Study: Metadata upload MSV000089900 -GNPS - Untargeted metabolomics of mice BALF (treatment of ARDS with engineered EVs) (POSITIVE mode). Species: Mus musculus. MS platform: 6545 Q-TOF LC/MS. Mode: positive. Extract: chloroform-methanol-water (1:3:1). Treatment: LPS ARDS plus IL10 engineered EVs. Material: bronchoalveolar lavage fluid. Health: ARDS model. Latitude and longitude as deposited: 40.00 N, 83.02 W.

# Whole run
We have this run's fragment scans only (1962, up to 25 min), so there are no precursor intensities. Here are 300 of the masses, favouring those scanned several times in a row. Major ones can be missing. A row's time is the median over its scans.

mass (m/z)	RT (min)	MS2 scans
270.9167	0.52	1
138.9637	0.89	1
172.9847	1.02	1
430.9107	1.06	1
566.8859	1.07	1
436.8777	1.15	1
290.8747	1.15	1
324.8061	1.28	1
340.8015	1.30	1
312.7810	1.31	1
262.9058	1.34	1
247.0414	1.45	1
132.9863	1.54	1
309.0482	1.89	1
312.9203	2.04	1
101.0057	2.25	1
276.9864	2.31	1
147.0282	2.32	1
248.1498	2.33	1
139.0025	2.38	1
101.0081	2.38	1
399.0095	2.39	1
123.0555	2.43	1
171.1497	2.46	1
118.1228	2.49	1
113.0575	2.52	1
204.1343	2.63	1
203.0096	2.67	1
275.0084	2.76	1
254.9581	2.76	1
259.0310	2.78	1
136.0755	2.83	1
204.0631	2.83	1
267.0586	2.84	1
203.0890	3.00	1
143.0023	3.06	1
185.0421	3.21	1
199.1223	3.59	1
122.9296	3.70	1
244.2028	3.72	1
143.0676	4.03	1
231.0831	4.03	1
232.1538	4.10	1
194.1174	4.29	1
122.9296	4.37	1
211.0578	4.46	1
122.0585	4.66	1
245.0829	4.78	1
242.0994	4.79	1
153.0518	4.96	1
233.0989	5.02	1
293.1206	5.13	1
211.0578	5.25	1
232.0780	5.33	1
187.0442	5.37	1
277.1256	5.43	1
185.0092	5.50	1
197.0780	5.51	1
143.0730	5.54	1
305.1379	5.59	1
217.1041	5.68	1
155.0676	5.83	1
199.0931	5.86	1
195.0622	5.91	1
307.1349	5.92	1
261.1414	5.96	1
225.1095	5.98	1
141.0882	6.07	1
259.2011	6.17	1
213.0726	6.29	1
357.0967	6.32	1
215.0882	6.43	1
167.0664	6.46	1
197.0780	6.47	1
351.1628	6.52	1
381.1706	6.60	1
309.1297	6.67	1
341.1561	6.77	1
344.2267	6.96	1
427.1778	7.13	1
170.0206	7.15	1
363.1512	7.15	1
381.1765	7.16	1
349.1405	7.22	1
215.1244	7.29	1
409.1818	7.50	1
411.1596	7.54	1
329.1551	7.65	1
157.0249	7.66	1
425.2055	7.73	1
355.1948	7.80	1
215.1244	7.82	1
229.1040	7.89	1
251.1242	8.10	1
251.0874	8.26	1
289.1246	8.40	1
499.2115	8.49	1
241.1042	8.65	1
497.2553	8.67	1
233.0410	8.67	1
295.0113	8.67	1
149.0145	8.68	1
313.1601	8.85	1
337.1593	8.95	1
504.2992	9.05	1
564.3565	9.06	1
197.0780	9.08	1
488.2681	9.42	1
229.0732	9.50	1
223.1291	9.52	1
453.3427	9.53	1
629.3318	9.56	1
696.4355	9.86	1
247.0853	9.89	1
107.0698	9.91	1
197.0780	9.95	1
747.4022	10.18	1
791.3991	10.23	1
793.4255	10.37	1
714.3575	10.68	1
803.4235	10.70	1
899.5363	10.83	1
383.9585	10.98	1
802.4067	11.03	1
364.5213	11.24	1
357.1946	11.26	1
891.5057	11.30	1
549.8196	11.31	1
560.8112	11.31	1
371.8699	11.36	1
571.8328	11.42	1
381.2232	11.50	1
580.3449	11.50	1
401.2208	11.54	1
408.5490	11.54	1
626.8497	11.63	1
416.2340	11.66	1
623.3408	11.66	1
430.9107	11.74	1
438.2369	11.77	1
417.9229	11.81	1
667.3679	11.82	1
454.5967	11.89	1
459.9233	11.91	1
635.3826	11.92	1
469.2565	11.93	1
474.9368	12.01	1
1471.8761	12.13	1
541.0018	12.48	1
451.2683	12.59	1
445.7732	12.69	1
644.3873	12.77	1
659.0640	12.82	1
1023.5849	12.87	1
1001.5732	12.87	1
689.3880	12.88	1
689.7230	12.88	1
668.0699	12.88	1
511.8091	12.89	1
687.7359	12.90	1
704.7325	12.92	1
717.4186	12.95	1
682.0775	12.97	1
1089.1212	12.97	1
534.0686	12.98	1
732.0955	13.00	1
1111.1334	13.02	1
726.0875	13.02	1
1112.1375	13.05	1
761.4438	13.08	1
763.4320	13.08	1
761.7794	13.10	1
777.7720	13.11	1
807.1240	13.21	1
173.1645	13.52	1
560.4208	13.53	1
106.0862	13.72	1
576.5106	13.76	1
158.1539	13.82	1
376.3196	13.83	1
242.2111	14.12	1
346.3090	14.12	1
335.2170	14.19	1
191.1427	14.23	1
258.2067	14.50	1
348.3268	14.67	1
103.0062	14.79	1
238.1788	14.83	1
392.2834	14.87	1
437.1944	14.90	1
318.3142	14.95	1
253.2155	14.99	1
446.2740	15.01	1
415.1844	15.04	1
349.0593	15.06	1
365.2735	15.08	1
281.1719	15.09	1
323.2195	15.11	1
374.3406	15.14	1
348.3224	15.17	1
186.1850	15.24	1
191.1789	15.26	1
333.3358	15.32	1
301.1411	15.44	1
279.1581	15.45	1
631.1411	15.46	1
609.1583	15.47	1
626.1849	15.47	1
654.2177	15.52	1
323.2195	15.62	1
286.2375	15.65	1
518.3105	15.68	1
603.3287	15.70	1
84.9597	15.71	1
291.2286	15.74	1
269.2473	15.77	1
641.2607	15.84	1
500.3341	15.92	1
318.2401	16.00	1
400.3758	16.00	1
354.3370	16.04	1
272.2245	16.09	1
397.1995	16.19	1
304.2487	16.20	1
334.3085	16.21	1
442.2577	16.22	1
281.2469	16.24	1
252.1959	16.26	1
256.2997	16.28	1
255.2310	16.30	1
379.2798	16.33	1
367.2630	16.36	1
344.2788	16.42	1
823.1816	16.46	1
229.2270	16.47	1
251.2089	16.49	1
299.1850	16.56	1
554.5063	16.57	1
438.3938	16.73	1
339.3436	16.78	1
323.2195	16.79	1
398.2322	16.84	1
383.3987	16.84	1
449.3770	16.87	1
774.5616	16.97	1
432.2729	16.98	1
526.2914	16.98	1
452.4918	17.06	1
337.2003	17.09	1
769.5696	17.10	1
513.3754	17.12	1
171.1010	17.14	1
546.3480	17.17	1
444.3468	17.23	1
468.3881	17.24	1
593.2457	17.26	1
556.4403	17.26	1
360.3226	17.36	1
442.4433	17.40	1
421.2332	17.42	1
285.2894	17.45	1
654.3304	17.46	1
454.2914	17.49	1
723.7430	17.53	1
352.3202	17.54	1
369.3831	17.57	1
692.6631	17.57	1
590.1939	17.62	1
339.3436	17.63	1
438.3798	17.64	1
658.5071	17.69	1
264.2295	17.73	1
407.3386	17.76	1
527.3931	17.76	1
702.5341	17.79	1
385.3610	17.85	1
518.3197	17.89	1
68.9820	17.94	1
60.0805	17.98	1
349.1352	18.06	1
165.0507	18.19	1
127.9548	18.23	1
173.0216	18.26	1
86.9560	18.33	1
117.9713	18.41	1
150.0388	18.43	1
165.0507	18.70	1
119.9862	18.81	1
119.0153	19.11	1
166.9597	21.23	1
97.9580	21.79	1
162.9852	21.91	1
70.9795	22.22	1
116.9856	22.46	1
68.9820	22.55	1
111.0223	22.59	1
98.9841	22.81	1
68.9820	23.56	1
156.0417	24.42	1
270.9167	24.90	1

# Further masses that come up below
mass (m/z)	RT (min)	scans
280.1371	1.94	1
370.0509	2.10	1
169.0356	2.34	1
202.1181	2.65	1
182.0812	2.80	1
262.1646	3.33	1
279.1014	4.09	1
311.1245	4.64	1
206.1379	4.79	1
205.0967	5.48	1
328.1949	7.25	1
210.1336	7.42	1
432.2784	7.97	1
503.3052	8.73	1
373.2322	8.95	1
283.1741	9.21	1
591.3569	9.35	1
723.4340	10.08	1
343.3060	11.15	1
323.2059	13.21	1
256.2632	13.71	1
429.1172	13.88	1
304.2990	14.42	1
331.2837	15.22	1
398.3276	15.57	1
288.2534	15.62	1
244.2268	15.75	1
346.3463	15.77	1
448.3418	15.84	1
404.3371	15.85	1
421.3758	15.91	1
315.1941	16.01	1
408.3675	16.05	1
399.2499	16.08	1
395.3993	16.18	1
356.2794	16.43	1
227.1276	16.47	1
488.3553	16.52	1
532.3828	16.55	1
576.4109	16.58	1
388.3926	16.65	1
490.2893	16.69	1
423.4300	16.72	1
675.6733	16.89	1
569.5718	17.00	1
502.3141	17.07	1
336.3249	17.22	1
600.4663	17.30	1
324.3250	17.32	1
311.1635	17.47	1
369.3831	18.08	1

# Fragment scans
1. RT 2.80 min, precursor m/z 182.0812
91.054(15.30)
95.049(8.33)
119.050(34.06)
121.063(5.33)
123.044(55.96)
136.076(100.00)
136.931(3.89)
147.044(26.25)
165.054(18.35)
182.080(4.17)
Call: [M+H]+, C9H11NO3, NC(Cc1ccc(O)cc1)C(=O)O, Tyrosine [level 2]. (Organic acids and derivatives / Carboxylic acids and derivatives).
Peak formulas, by exact mass:
  m/z 91.054 C7H7+
  m/z 95.049 C6H7O+
  m/z 119.050 C8H7O+
  m/z 121.063 C8H9O+
  m/z 123.044 C7H7O2+
  m/z 136.076 C8H10NO+
  m/z 147.044 C9H7O2+
  m/z 165.054 C9H9O3+
  m/z 182.080 C9H12NO3+ precursor

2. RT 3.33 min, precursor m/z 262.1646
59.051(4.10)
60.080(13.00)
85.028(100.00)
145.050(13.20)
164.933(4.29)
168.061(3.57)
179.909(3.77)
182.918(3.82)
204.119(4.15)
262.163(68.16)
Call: Level 3: CAR 5:0;O | C12H23NO5 | [M+H]+. Only the carbons, unsaturation and extra oxygens of the chain are known.
Peak formulas, by exact mass:
  m/z 60.080 C3H10N+
  m/z 85.028 C4H5O2+
  m/z 145.050 C6H9O4+
  m/z 262.163 C12H24NO5+ precursor

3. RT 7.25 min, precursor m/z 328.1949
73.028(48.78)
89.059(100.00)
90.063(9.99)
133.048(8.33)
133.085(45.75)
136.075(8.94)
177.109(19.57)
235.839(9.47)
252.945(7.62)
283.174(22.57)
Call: [M+NH4]+ of C13H26O8, probably O=COCCOCCOCCOCCOCCOCCO. Likely class: Carboxylic acids and derivatives.
Peak formulas, by exact mass:
  m/z 73.028 C3H5O2+
  m/z 89.059 C4H9O2+ from *CCOCCO
  m/z 133.048 C5H9O4+ from *OCCOCCOC=O
  m/z 133.085 C6H13O3+ from *CCOCCOCCO
  m/z 283.174 C12H27O7+
Possible structures for C13H26O8 [M+NH4]+ (probability):
  O=COCCOCCOCCOCCOCCOCCO, p=0.73
  not listed, p=0.27

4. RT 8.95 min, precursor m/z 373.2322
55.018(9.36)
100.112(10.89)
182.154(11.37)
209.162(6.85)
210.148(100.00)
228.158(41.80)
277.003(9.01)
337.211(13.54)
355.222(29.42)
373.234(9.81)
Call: Tentatively O=C(O)CCCCC(=O)NCCCCCCNC(=O)CCCCC(=O)O (C18H32N2O6, [M+H]+).
Peak formulas, by exact mass:
  m/z 55.018 C3H3O+
  m/z 100.112 C6H14N+
  m/z 182.154 C11H20NO+
  m/z 209.162 C12H21N2O+
  m/z 210.148 C12H20NO2+
  m/z 228.158 C12H22NO3+
  m/z 337.211 C18H29N2O4+
  m/z 355.222 C18H31N2O5+
  m/z 373.234 C18H33N2O6+ precursor
Possible structures for C18H32N2O6 [M+H]+ (probability):
  O=C(O)CCCCC(=O)NCCCCCCNC(=O)CCCCC(=O)O, p=0.64
  CC1(C)OC(=O)N(CCCCCCN2C(=O)OC(C)(C)C2(C)O)C1(C)O, p=0.04
  not listed, p=0.32

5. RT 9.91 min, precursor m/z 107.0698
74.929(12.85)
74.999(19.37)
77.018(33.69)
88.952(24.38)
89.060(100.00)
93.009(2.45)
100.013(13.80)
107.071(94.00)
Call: [M+H]+ of C4H10O3, probably Diethylene glycol, OCCOCCO.

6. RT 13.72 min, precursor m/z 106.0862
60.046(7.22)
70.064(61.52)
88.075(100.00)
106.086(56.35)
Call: [M+H]+ of C4H11NO2: Diethanolamine, OCCNCCO. Likely class: Organonitrogen compounds.
Peak formulas, by exact mass:
  m/z 70.064 C4H8N+
  m/z 88.075 C4H10NO+
  m/z 106.086 C4H12NO2+ precursor
Possible structures for C4H11NO2 [M+H]+ (probability):
  Diethanolamine, OCCNCCO, p=0.92
  not listed, p=0.08

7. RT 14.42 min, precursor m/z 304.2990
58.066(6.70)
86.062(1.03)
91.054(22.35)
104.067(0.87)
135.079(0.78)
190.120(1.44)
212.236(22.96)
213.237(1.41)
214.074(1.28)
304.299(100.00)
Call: Benzododecinium, CCCCCCCCCCCC[N+](C)(C)Cc1ccccc1 or a close isomer (C21H38N, [M]+). Likely class: Benzene and substituted derivatives. This scan alone may not settle the call.
Peak formulas, by exact mass:
  m/z 58.066 C3H8N+
  m/z 91.054 C7H7+
  m/z 212.236 C14H30N+
  m/z 304.299 C21H38N+ precursor

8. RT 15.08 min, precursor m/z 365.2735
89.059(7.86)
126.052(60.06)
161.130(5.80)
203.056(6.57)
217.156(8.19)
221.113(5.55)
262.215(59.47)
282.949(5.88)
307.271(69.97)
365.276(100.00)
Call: Likely Lauramidopropyl betaine, CCCCCCCCCCCC(=O)NCCC[N+](C)(C)CC(=O)[O-] or a close isomer (C19H38N2O3, [M+Na]+). This scan alone may not settle the call.
Peak formulas, by exact mass:
  m/z 126.052 C4H9NNaO2+
  m/z 217.156 C13H22NaO+
  m/z 221.113 C11H18NaO3+
  m/z 365.276 C19H38N2NaO3+ precursor

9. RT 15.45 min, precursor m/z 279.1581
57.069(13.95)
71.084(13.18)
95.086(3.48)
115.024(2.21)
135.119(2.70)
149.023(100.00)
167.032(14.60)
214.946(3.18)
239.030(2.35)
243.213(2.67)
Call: Tentatively MEHP, CCCCC(CC)COC(=O)c1ccccc1C(=O)O or a related isomer (C16H22O4, [M+H]+). Likely class: Benzene and substituted derivatives.
Peak formulas, by exact mass:
  m/z 57.069 C4H9+
  m/z 71.084 C5H11+
  m/z 149.023 C8H5O3+
  m/z 167.032 C8H7O4+
Possible structures for C16H22O4 [M+H]+ (probability):
  MEHP, CCCCC(CC)COC(=O)c1ccccc1C(=O)O, p=0.49
  Octyl hydrogen phthalate, CCCCCCCCOC(=O)c1ccccc1C(=O)O, p=0.04
  not listed, p=0.47

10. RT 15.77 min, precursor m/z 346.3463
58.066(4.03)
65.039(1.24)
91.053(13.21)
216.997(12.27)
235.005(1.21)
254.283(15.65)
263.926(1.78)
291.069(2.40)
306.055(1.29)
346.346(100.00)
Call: Tentatively benzyl-dimethyl-pentadecylazanium, CCCCCCCCCCCCCCC[N+](C)(C)Cc1ccccc1 or a related isomer (C24H44N, [M]+). Likely class: Benzene and substituted derivatives.
Peak formulas, by exact mass:
  m/z 58.066 C3H8N+
  m/z 65.039 C5H5+
  m/z 91.053 C7H7+
  m/z 254.283 C17H36N+
  m/z 346.346 C24H44N+ precursor

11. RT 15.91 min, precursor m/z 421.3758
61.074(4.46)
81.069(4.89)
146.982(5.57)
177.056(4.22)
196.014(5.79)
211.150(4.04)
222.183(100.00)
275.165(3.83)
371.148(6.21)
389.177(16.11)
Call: Tentatively Dodecanamide, CCCCCCCCCCCC(N)=O or a related isomer (C12H25NO, [2M+Na]+). Likely class: Fatty Acyls. Another ion of the same compound would help confirm this.
Peak formulas, by exact mass:
  m/z 61.074 C2H9N2+

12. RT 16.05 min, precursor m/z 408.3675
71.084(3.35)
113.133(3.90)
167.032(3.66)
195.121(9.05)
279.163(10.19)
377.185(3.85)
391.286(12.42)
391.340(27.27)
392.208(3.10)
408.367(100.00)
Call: Tentatively 2-[2-[2-(2-tetradecoxyethoxy)ethoxy]ethoxy]ethanol, CCCCCCCCCCCCCCOCCOCCOCCOCCO or a related isomer (C22H46O5, [M+NH4]+). Likely class: Organooxygen compounds. This scan alone may not settle the call.
Peak formulas, by exact mass:
  m/z 71.084 C5H11+
  m/z 113.133 C8H17+
  m/z 195.121 C8H19O5+
  m/z 391.340 C22H47O5+
  m/z 408.367 C22H50NO5+ precursor

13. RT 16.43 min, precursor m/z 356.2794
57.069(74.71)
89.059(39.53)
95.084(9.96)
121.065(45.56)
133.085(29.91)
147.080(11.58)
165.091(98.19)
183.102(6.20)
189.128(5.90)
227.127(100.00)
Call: [M+NH4]+ of C20H34O4, probably CC(C)(C)CC(C)(C)c1ccc(OCCOCCOCCO)cc1. Likely class: Benzene and substituted derivatives.
Peak formulas, by exact mass:
  m/z 57.069 C4H9+ from *C(C)(C)C
  m/z 95.084 C7H11+
  m/z 121.065 C8H9O+
  m/z 147.080 C10H11O+
  m/z 165.091 C10H13O2+
  m/z 183.102 C10H15O3+
  m/z 189.128 C13H17O+
  m/z 227.127 C12H19O4+ from *c1ccc(OCCOCCOCCO)cc1
Possible structures for C20H34O4 [M+NH4]+ (probability):
  CC(C)(C)CC(C)(C)c1ccc(OCCOCCOCCO)cc1, p=0.71
  not listed, p=0.29

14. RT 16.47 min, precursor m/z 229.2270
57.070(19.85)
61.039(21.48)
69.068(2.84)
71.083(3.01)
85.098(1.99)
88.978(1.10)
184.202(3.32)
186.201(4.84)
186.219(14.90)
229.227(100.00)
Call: Tentatively dodecylurea, CCCCCCCCCCCCNC(N)=O or a related isomer (C13H28N2O, [M+H]+). This scan alone may not settle the call.
Peak formulas, by exact mass:
  m/z 57.070 C4H9+
  m/z 229.227 C13H29N2O+ precursor

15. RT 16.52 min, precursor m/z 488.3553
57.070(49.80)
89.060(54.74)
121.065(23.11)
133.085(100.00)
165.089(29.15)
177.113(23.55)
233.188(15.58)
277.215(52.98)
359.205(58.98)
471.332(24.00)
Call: [M+NH4]+ of C26H46O7, probably CC(C)(C)CC(C)(C)c1ccc(OCCOCCOCCOCCOCCOCCO)cc1. Likely class: Benzene and substituted derivatives.
Peak formulas, by exact mass:
  m/z 57.070 C4H9+ from *C(C)(C)C
  m/z 121.065 C8H9O+
  m/z 165.089 C10H13O2+
  m/z 233.188 C16H25O+ from *CCOc1ccc(C(C)(C)CC(C)(C)C)cc1
  m/z 359.205 C18H31O7+ from *c1ccc(OCCOCCOCCOCCOCCOCCO)cc1
  m/z 471.332 C26H47O7+
Possible structures for C26H46O7 [M+NH4]+ (probability):
  CC(C)(C)CC(C)(C)c1ccc(OCCOCCOCCOCCOCCOCCO)cc1, p=0.77
  not listed, p=0.23

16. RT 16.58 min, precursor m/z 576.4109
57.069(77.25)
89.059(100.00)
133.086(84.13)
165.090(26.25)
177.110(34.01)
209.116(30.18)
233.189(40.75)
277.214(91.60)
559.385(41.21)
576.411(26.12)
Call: Tentatively Anapoe-X-114, CC(C)(C)CC(C)(C)c1ccc(OCCOCCOCCOCCOCCOCCOCCOCCO)cc1 (C30H54O9, [M+NH4]+).
Peak formulas, by exact mass:
  m/z 57.069 C4H9+
  m/z 89.059 C4H9O2+
  m/z 133.086 C6H13O3+
  m/z 165.090 C10H13O2+
  m/z 177.110 C8H17O4+
  m/z 209.116 C12H17O3+
  m/z 233.189 C16H25O+
  m/z 277.214 C18H29O2+
  m/z 559.385 C30H55O9+
  m/z 576.411 C30H58NO9+ precursor
Possible structures for C30H54O9 [M+NH4]+ (probability):
  Anapoe-X-114, CC(C)(C)CC(C)(C)c1ccc(OCCOCCOCCOCCOCCOCCOCCOCCO)cc1, p=0.52
  CCCCCCCCc1ccc(OCCOCCOCCOCCOCCOCCOCCOCCO)cc1, p=0.11
  not listed, p=0.37

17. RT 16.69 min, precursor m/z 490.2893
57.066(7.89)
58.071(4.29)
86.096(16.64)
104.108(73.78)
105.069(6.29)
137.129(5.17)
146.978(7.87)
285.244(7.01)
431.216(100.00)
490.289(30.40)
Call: [M+Na]+ of C22H46NO7P. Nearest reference: LPC 14:0; the fit is partial. Compound class: lysophosphatidylcholine.
Peak formulas, by exact mass:
  m/z 86.096 C5H12N+
  m/z 104.108 C5H14NO+
  m/z 431.216 C19H37NaO7P+
  m/z 490.289 C22H46NNaO7P+ precursor

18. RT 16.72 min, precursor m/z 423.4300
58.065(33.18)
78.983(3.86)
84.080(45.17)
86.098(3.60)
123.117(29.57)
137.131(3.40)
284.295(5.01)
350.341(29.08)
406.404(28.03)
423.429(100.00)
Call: Likely N-(2,2,6,6-tetramethylpiperidin-4-yl)octadecanamide, CCCCCCCCCCCCCCCCCC(=O)NC1CC(C)(C)NC(C)(C)C1 or a close isomer (C27H54N2O, [M+H]+). Likely class: Fatty Acyls.
Peak formulas, by exact mass:
  m/z 58.065 C3H8N+
  m/z 84.080 C5H10N+
  m/z 123.117 C9H15+
  m/z 137.131 C10H17+
  m/z 284.295 C18H38NO+
  m/z 350.341 C23H44NO+
  m/z 406.404 C27H52NO+
  m/z 423.429 C27H55N2O+ precursor

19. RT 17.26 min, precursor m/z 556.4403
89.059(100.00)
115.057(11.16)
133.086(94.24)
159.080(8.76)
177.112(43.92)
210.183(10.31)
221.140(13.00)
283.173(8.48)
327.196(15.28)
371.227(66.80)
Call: Likely Octaethylene glycol monododecyl ether, CCCCCCCCCCCCOCCOCCOCCOCCOCCOCCOCCOCCO or a close isomer (C28H58O9, [M+NH4]+). Likely class: Organooxygen compounds.
Peak formulas, by exact mass:
  m/z 89.059 C4H9O2+
  m/z 133.086 C6H13O3+
  m/z 159.080 C11H11O+
  m/z 177.112 C8H17O4+
  m/z 210.183 C13H24NO+
  m/z 283.173 C12H27O7+
  m/z 371.227 C16H35O9+

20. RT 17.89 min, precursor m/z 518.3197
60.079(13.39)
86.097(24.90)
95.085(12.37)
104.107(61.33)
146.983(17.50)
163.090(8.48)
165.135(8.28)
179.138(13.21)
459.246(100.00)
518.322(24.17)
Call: Probably LPC 16:0, C24H50NO7P, as [M+Na]+.
Peak formulas, by exact mass:
  m/z 60.079 C3H10N+
  m/z 86.097 C5H12N+
  m/z 95.085 C7H11+
  m/z 104.107 C5H14NO+
  m/z 146.983 C4H4O4P+
  m/z 459.246 C21H41NaO7P+
  m/z 518.322 C24H50NNaO7P+ precursor

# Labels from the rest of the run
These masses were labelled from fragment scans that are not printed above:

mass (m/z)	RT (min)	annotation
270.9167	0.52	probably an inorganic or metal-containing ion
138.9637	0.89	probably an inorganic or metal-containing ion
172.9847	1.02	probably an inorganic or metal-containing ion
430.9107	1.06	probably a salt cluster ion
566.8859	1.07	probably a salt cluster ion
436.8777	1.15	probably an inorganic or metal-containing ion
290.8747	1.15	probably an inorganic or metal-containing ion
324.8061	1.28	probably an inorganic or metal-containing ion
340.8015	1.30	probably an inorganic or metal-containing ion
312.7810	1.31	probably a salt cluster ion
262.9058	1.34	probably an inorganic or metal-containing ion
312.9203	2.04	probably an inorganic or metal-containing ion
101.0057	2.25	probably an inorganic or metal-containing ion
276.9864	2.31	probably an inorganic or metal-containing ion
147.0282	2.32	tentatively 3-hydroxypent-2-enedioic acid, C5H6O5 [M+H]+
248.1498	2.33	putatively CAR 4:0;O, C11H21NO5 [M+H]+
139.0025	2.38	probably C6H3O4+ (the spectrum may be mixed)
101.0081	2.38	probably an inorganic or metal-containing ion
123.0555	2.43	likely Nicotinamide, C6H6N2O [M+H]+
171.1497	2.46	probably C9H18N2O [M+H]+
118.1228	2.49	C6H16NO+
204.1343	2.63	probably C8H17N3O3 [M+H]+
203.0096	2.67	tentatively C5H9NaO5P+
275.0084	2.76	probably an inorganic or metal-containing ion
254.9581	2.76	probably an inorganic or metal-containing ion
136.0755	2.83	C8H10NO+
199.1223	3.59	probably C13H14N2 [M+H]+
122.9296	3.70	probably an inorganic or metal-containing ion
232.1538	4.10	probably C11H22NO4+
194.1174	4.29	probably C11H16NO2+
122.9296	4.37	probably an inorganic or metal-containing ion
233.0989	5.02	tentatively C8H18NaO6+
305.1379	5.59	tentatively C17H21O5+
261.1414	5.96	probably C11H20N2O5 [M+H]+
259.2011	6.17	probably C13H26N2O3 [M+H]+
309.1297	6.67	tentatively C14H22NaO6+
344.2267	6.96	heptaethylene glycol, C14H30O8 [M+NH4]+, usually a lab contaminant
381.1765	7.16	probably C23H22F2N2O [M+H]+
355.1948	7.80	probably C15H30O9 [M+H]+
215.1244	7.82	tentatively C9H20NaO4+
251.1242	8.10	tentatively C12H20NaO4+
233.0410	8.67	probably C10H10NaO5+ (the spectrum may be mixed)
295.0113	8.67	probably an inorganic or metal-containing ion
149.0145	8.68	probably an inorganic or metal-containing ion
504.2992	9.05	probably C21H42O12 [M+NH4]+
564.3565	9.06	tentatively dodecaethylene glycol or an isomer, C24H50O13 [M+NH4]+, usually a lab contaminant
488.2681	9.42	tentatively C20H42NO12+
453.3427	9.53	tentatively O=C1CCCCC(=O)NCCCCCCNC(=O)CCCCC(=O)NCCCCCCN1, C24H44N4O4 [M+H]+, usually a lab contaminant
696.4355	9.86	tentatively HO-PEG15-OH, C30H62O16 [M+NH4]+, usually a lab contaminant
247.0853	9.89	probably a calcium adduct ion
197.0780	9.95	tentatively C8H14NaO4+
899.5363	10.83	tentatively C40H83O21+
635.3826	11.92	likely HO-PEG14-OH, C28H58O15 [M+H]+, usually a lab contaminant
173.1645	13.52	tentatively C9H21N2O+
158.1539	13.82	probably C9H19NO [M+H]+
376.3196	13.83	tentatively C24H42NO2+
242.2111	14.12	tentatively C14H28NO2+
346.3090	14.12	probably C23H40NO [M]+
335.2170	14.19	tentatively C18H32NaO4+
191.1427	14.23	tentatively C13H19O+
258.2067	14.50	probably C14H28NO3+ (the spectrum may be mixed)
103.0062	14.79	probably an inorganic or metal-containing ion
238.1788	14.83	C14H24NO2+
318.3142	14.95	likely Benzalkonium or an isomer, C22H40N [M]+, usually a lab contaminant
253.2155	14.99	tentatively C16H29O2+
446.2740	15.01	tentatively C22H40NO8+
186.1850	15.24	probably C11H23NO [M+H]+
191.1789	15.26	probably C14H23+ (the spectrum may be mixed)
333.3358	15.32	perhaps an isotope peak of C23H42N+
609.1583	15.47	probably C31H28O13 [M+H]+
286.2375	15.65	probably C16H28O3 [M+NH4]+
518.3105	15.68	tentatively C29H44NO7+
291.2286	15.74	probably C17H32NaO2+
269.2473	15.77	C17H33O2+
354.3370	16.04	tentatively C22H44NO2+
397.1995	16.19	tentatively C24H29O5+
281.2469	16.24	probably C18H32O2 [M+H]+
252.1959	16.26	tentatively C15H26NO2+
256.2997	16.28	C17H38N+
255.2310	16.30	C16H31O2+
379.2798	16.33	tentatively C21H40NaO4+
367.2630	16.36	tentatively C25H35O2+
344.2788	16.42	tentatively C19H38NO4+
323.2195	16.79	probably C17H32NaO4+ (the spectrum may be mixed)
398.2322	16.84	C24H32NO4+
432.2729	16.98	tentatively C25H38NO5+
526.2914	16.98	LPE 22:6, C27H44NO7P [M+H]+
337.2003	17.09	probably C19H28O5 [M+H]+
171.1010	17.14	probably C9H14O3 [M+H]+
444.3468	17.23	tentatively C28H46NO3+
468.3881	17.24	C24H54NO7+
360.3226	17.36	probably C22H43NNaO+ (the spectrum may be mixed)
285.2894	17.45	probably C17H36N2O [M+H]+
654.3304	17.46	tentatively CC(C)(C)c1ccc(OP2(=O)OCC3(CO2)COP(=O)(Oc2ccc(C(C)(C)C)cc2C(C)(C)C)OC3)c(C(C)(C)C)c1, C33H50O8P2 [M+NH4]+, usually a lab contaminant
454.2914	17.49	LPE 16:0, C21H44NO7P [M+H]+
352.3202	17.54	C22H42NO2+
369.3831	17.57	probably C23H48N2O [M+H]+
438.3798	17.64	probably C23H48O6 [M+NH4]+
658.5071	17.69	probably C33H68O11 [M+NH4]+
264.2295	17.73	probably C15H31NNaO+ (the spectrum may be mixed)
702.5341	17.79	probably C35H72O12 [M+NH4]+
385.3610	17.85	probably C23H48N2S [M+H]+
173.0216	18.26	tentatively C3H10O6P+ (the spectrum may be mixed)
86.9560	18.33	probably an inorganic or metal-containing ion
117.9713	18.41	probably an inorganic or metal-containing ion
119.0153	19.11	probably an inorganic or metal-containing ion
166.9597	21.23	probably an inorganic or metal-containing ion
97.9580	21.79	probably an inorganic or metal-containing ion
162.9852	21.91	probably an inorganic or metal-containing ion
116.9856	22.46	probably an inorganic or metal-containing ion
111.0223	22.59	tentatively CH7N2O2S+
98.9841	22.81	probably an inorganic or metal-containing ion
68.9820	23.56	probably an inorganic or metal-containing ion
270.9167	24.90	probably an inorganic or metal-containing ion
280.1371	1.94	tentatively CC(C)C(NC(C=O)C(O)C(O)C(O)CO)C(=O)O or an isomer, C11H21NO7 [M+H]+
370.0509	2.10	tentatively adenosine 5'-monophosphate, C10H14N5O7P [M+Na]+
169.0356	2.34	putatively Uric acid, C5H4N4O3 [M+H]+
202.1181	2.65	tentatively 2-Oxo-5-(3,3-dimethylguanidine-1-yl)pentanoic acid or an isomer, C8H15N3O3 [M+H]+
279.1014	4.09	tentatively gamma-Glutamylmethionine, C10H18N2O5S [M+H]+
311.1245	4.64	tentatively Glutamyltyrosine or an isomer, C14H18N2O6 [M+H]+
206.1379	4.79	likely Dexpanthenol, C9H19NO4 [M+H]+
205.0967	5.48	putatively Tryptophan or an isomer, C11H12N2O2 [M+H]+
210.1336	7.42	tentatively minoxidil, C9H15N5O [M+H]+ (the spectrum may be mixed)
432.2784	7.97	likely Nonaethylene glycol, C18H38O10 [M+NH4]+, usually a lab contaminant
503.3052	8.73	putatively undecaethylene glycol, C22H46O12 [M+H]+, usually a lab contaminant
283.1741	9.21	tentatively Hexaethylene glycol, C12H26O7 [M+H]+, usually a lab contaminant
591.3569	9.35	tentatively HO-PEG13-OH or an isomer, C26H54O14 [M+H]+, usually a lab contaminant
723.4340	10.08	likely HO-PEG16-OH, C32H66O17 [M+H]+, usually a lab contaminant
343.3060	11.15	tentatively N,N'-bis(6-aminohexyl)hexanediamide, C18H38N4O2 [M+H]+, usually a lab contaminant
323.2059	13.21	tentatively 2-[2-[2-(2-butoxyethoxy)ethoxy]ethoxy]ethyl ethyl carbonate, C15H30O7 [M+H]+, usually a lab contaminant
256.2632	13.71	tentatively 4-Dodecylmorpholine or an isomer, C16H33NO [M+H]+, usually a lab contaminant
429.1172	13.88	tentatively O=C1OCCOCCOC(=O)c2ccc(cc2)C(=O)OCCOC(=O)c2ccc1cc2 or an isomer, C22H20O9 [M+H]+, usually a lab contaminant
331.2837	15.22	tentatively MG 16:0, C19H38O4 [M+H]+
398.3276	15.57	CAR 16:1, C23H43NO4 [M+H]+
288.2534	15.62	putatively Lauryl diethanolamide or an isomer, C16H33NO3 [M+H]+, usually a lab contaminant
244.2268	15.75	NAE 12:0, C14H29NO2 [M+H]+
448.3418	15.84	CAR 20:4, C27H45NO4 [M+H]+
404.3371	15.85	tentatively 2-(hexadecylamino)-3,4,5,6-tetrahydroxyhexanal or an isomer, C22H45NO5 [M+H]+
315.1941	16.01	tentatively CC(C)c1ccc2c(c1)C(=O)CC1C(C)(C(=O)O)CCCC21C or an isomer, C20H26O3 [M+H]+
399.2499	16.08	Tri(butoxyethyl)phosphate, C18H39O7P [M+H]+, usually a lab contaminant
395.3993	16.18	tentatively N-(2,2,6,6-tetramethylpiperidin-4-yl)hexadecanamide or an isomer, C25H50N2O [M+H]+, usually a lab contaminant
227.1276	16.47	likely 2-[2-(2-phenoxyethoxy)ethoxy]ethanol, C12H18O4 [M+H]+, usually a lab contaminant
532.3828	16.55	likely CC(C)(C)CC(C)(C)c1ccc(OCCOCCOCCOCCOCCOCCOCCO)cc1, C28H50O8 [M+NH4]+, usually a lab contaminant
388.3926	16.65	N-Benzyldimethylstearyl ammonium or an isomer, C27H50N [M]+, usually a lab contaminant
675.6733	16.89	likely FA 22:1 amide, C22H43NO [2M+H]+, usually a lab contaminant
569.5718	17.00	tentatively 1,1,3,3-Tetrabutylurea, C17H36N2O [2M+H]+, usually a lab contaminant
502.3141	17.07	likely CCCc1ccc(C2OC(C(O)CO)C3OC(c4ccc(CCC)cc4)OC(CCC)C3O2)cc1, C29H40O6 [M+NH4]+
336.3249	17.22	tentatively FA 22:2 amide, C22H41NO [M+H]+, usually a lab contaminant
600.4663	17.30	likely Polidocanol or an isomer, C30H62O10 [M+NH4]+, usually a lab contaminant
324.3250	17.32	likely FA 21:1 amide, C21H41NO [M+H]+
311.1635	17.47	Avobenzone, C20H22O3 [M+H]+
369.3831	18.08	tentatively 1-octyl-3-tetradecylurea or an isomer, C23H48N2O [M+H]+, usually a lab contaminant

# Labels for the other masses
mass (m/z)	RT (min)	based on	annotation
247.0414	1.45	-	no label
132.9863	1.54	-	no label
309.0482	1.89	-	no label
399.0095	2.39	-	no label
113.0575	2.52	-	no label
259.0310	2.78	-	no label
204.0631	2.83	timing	probably [M+Na]+ of the molecule that gives 182.0812 (putatively Tyrosine)
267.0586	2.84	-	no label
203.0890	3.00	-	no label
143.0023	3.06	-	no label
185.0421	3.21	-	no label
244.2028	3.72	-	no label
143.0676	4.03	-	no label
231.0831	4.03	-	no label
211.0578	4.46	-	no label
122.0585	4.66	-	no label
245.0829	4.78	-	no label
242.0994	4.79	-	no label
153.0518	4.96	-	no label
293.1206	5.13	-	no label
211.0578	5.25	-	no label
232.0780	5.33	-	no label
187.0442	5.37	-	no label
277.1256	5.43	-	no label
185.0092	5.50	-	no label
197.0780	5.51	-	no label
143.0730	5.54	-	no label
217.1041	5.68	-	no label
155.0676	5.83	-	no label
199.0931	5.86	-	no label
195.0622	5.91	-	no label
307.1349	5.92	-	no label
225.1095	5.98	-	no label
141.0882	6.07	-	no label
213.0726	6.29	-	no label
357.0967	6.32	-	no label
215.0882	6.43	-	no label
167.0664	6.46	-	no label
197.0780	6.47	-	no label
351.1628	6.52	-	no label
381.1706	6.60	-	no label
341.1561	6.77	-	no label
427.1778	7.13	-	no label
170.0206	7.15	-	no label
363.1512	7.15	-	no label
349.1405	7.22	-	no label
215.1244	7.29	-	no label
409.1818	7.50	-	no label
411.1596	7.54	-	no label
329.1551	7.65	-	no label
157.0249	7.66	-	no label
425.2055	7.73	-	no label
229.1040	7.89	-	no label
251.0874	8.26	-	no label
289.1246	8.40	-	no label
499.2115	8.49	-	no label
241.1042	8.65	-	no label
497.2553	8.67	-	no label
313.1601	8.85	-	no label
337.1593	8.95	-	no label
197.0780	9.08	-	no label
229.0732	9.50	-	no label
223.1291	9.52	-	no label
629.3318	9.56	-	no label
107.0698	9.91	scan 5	likely Diethylene glycol, C4H10O3 [M+H]+, usually a lab contaminant
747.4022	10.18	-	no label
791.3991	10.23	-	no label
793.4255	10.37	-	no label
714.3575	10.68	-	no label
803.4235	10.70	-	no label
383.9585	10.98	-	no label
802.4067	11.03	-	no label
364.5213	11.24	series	probably a PEG-type polymer or detergent, in a series 44.026 Da apart in neutral mass
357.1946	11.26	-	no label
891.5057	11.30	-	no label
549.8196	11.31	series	probably a PEG-type polymer or detergent, in a series 44.026 Da apart in neutral mass
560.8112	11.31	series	probably a PEG-type polymer or detergent, in a series 44.026 Da apart in neutral mass
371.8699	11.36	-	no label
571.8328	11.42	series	probably a PEG-type polymer or detergent, in a series 44.026 Da apart in neutral mass
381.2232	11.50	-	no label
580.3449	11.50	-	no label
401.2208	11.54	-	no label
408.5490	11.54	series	probably a PEG-type polymer or detergent, in a series 44.026 Da apart in neutral mass
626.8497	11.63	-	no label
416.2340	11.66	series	probably a PEG-type polymer or detergent, in a series 44.026 Da apart in neutral mass
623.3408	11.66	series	probably a PEG-type polymer or detergent, in a series 44.026 Da apart in neutral mass
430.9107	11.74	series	probably a PEG-type polymer or detergent, in a series 44.026 Da apart in neutral mass
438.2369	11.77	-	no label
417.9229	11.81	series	probably a PEG-type polymer or detergent, in a series 44.026 Da apart in neutral mass
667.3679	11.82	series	probably a PEG-type polymer or detergent, in a series 44.026 Da apart in neutral mass
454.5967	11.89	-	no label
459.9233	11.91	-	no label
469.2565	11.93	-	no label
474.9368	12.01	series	probably a PEG-type polymer or detergent, in a series 44.026 Da apart in neutral mass
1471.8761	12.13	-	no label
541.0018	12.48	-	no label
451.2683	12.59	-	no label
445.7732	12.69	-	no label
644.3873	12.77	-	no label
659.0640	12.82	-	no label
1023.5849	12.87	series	probably a PEG-type polymer or detergent, in a series 44.026 Da apart in neutral mass
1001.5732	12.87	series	probably a PEG-type polymer or detergent, in a series 44.026 Da apart in neutral mass
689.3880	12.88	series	probably a PEG-type polymer or detergent, in a series 44.026 Da apart in neutral mass
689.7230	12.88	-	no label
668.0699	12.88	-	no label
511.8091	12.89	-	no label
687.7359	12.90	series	probably a PEG-type polymer or detergent, in a series 44.026 Da apart in neutral mass
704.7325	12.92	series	probably a PEG-type polymer or detergent, in a series 44.026 Da apart in neutral mass
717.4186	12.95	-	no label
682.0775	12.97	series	probably a PEG-type polymer or detergent, in a series 44.026 Da apart in neutral mass
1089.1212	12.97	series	probably a PEG-type polymer or detergent, in a series 44.026 Da apart in neutral mass
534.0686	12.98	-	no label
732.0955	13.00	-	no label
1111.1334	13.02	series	probably a PEG-type polymer or detergent, in a series 44.026 Da apart in neutral mass
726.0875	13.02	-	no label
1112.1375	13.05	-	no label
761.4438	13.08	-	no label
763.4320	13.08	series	probably a PEG-type polymer or detergent, in a series 44.026 Da apart in neutral mass
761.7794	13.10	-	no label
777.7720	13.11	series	probably a PEG-type polymer or detergent, in a series 44.026 Da apart in neutral mass
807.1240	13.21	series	probably a PEG-type polymer or detergent, in a series 44.026 Da apart in neutral mass
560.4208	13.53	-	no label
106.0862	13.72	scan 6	Diethanolamine, C4H11NO2 [M+H]+, usually a lab contaminant
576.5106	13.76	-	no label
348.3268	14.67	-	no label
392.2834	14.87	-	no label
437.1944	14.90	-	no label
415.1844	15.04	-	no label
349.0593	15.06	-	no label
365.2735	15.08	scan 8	likely Lauramidopropyl betaine or an isomer, C19H38N2O3 [M+Na]+, usually a lab contaminant
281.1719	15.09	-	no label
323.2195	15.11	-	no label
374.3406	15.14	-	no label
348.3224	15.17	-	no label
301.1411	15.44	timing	probably [M+Na]+ of the molecule that gives 279.1581 (tentatively MEHP or an isomer), usually a lab contaminant
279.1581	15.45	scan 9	tentatively MEHP or an isomer, C16H22O4 [M+H]+, usually a lab contaminant
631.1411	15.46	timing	probably [M+Na]+ of the molecule that gives 609.1583 (C31H28O13)
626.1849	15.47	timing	probably [M+NH4]+ of the molecule that gives 609.1583 (C31H28O13)
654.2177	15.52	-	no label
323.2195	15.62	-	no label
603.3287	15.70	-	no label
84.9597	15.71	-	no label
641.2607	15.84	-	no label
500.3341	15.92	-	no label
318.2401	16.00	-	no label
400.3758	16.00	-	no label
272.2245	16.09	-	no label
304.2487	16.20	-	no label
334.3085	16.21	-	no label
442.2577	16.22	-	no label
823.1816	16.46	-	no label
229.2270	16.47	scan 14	tentatively dodecylurea or an isomer, C13H28N2O [M+H]+, usually a lab contaminant
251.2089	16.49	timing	probably [M+Na]+ of the molecule that gives 229.2270 (tentatively dodecylurea or an isomer), usually a lab contaminant
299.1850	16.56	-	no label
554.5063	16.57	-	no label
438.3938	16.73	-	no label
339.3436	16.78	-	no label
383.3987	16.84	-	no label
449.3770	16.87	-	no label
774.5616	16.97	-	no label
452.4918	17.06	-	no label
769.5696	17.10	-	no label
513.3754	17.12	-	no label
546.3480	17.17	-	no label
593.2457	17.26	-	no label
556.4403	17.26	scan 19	likely Octaethylene glycol monododecyl ether or an isomer, C28H58O9 [M+NH4]+, usually a lab contaminant
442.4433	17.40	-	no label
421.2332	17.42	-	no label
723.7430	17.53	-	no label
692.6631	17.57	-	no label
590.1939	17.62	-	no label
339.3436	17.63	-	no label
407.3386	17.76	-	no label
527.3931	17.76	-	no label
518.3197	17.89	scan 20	likely LPC 16:0, C24H50NO7P [M+Na]+
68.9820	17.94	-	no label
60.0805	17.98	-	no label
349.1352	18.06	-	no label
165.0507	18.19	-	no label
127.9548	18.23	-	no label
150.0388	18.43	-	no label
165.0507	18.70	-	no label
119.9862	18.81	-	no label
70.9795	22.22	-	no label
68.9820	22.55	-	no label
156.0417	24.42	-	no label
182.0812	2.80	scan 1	putatively Tyrosine, C9H11NO3 [M+H]+
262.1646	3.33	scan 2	CAR 5:0;O, C12H23NO5 [M+H]+
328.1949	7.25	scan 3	likely O=COCCOCCOCCOCCOCCOCCO, C13H26O8 [M+NH4]+, usually a lab contaminant
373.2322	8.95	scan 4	tentatively O=C(O)CCCCC(=O)NCCCCCCNC(=O)CCCCC(=O)O, C18H32N2O6 [M+H]+, usually a lab contaminant
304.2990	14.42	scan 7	likely Benzododecinium or an isomer, C21H38N [M]+, usually a lab contaminant
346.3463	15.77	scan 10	tentatively benzyl-dimethyl-pentadecylazanium or an isomer, C24H44N [M]+, usually a lab contaminant
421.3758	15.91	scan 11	tentatively Dodecanamide or an isomer, C12H25NO [2M+Na]+, usually a lab contaminant
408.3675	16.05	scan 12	tentatively 2-[2-[2-(2-tetradecoxyethoxy)ethoxy]ethoxy]ethanol or an isomer, C22H46O5 [M+NH4]+, usually a lab contaminant
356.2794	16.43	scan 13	likely CC(C)(C)CC(C)(C)c1ccc(OCCOCCOCCO)cc1, C20H34O4 [M+NH4]+, usually a lab contaminant
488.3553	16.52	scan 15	likely CC(C)(C)CC(C)(C)c1ccc(OCCOCCOCCOCCOCCOCCO)cc1, C26H46O7 [M+NH4]+, usually a lab contaminant
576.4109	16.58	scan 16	tentatively Anapoe-X-114, C30H54O9 [M+NH4]+, usually a lab contaminant
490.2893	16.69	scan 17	tentatively LPC 14:0 or an isomer, C22H46NO7P [M+Na]+
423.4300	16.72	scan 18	likely N-(2,2,6,6-tetramethylpiperidin-4-yl)octadecanamide or an isomer, C27H54N2O [M+H]+, usually a lab contaminant

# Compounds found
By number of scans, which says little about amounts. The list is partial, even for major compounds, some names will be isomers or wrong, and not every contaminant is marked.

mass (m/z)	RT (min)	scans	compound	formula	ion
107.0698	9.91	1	likely Diethylene glycol, usually a lab contaminant	C4H10O3	[M+H]+
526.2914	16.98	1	LPE 22:6	C27H44NO7P	[M+H]+
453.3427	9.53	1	tentatively O=C1CCCCC(=O)NCCCCCCNC(=O)CCCCC(=O)NCCCCCCN1, usually a lab contaminant	C24H44N4O4	[M+H]+
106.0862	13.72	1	Diethanolamine, usually a lab contaminant	C4H11NO2	[M+H]+
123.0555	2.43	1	likely Nicotinamide	C6H6N2O	[M+H]+
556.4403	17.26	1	likely Octaethylene glycol monododecyl ether or an isomer, usually a lab contaminant	C28H58O9	[M+NH4]+
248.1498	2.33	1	putatively CAR 4:0;O	C11H21NO5	[M+H]+
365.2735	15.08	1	likely Lauramidopropyl betaine or an isomer, usually a lab contaminant	C19H38N2O3	[M+Na]+
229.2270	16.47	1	tentatively dodecylurea or an isomer, usually a lab contaminant	C13H28N2O	[M+H]+
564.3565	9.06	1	tentatively dodecaethylene glycol or an isomer, usually a lab contaminant	C24H50O13	[M+NH4]+
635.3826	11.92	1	likely HO-PEG14-OH, usually a lab contaminant	C28H58O15	[M+H]+
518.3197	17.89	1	likely LPC 16:0	C24H50NO7P	[M+Na]+
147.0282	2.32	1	tentatively 3-hydroxypent-2-enedioic acid	C5H6O5	[M+H]+
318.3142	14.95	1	likely Benzalkonium or an isomer, usually a lab contaminant	C22H40N	[M]+
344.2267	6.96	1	heptaethylene glycol, usually a lab contaminant	C14H30O8	[M+NH4]+
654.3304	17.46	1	tentatively CC(C)(C)c1ccc(OP2(=O)OCC3(CO2)COP(=O)(Oc2ccc(C(C)(C)C)cc2C(C)(C)C)OC3)c(C(C)(C)C)c1, usually a lab contaminant	C33H50O8P2	[M+NH4]+
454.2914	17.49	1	LPE 16:0	C21H44NO7P	[M+H]+
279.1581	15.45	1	tentatively MEHP or an isomer, usually a lab contaminant	C16H22O4	[M+H]+
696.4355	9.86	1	tentatively HO-PEG15-OH, usually a lab contaminant	C30H62O16	[M+NH4]+
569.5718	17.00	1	tentatively 1,1,3,3-Tetrabutylurea, usually a lab contaminant	C17H36N2O	[2M+H]+
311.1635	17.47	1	Avobenzone	C20H22O3	[M+H]+
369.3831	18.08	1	tentatively 1-octyl-3-tetradecylurea or an isomer, usually a lab contaminant	C23H48N2O	[M+H]+
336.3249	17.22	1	tentatively FA 22:2 amide, usually a lab contaminant	C22H41NO	[M+H]+
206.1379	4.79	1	likely Dexpanthenol	C9H19NO4	[M+H]+
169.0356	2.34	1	putatively Uric acid	C5H4N4O3	[M+H]+
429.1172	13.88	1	tentatively O=C1OCCOCCOC(=O)c2ccc(cc2)C(=O)OCCOC(=O)c2ccc1cc2 or an isomer, usually a lab contaminant	C22H20O9	[M+H]+
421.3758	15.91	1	tentatively Dodecanamide or an isomer, usually a lab contaminant	C12H25NO	[2M+Na]+
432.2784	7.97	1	likely Nonaethylene glycol, usually a lab contaminant	C18H38O10	[M+NH4]+
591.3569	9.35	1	tentatively HO-PEG13-OH or an isomer, usually a lab contaminant	C26H54O14	[M+H]+
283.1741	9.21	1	tentatively Hexaethylene glycol, usually a lab contaminant	C12H26O7	[M+H]+
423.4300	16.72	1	likely N-(2,2,6,6-tetramethylpiperidin-4-yl)octadecanamide or an isomer, usually a lab contaminant	C27H54N2O	[M+H]+
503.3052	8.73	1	putatively undecaethylene glycol, usually a lab contaminant	C22H46O12	[M+H]+
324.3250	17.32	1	likely FA 21:1 amide	C21H41NO	[M+H]+
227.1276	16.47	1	likely 2-[2-(2-phenoxyethoxy)ethoxy]ethanol, usually a lab contaminant	C12H18O4	[M+H]+
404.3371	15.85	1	tentatively 2-(hexadecylamino)-3,4,5,6-tetrahydroxyhexanal or an isomer	C22H45NO5	[M+H]+
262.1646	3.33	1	CAR 5:0;O	C12H23NO5	[M+H]+
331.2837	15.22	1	tentatively MG 16:0	C19H38O4	[M+H]+
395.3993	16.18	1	tentatively N-(2,2,6,6-tetramethylpiperidin-4-yl)hexadecanamide or an isomer, usually a lab contaminant	C25H50N2O	[M+H]+
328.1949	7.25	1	likely O=COCCOCCOCCOCCOCCOCCO, usually a lab contaminant	C13H26O8	[M+NH4]+
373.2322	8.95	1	tentatively O=C(O)CCCCC(=O)NCCCCCCNC(=O)CCCCC(=O)O, usually a lab contaminant	C18H32N2O6	[M+H]+
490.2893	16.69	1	tentatively LPC 14:0 or an isomer	C22H46NO7P	[M+Na]+
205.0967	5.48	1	putatively Tryptophan or an isomer	C11H12N2O2	[M+H]+
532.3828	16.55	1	likely CC(C)(C)CC(C)(C)c1ccc(OCCOCCOCCOCCOCCOCCOCCO)cc1, usually a lab contaminant	C28H50O8	[M+NH4]+
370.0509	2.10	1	tentatively adenosine 5'-monophosphate	C10H14N5O7P	[M+Na]+
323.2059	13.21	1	tentatively 2-[2-[2-(2-butoxyethoxy)ethoxy]ethoxy]ethyl ethyl carbonate, usually a lab contaminant	C15H30O7	[M+H]+
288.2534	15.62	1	putatively Lauryl diethanolamide or an isomer, usually a lab contaminant	C16H33NO3	[M+H]+
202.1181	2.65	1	tentatively 2-Oxo-5-(3,3-dimethylguanidine-1-yl)pentanoic acid or an isomer	C8H15N3O3	[M+H]+
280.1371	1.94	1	tentatively CC(C)C(NC(C=O)C(O)C(O)C(O)CO)C(=O)O or an isomer	C11H21NO7	[M+H]+
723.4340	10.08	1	likely HO-PEG16-OH, usually a lab contaminant	C32H66O17	[M+H]+
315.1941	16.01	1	tentatively CC(C)c1ccc2c(c1)C(=O)CC1C(C)(C(=O)O)CCCC21C or an isomer	C20H26O3	[M+H]+
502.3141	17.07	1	likely CCCc1ccc(C2OC(C(O)CO)C3OC(c4ccc(CCC)cc4)OC(CCC)C3O2)cc1	C29H40O6	[M+NH4]+
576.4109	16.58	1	tentatively Anapoe-X-114, usually a lab contaminant	C30H54O9	[M+NH4]+
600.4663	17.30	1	likely Polidocanol or an isomer, usually a lab contaminant	C30H62O10	[M+NH4]+
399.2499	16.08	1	Tri(butoxyethyl)phosphate, usually a lab contaminant	C18H39O7P	[M+H]+
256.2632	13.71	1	tentatively 4-Dodecylmorpholine or an isomer, usually a lab contaminant	C16H33NO	[M+H]+
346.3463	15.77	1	tentatively benzyl-dimethyl-pentadecylazanium or an isomer, usually a lab contaminant	C24H44N	[M]+
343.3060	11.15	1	tentatively N,N'-bis(6-aminohexyl)hexanediamide, usually a lab contaminant	C18H38N4O2	[M+H]+
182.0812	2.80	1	putatively Tyrosine	C9H11NO3	[M+H]+
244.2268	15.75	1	NAE 12:0	C14H29NO2	[M+H]+
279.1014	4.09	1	tentatively gamma-Glutamylmethionine	C10H18N2O5S	[M+H]+
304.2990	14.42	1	likely Benzododecinium or an isomer, usually a lab contaminant	C21H38N	[M]+
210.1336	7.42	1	tentatively minoxidil (the spectrum may be mixed)	C9H15N5O	[M+H]+
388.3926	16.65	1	N-Benzyldimethylstearyl ammonium or an isomer, usually a lab contaminant	C27H50N	[M]+
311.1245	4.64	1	tentatively Glutamyltyrosine or an isomer	C14H18N2O6	[M+H]+
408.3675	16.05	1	tentatively 2-[2-[2-(2-tetradecoxyethoxy)ethoxy]ethoxy]ethanol or an isomer, usually a lab contaminant	C22H46O5	[M+NH4]+
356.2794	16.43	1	likely CC(C)(C)CC(C)(C)c1ccc(OCCOCCOCCO)cc1, usually a lab contaminant	C20H34O4	[M+NH4]+
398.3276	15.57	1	CAR 16:1	C23H43NO4	[M+H]+
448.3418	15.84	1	CAR 20:4	C27H45NO4	[M+H]+
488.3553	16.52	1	likely CC(C)(C)CC(C)(C)c1ccc(OCCOCCOCCOCCOCCOCCO)cc1, usually a lab contaminant	C26H46O7	[M+NH4]+
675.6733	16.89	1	likely FA 22:1 amide, usually a lab contaminant	C22H43NO	[2M+H]+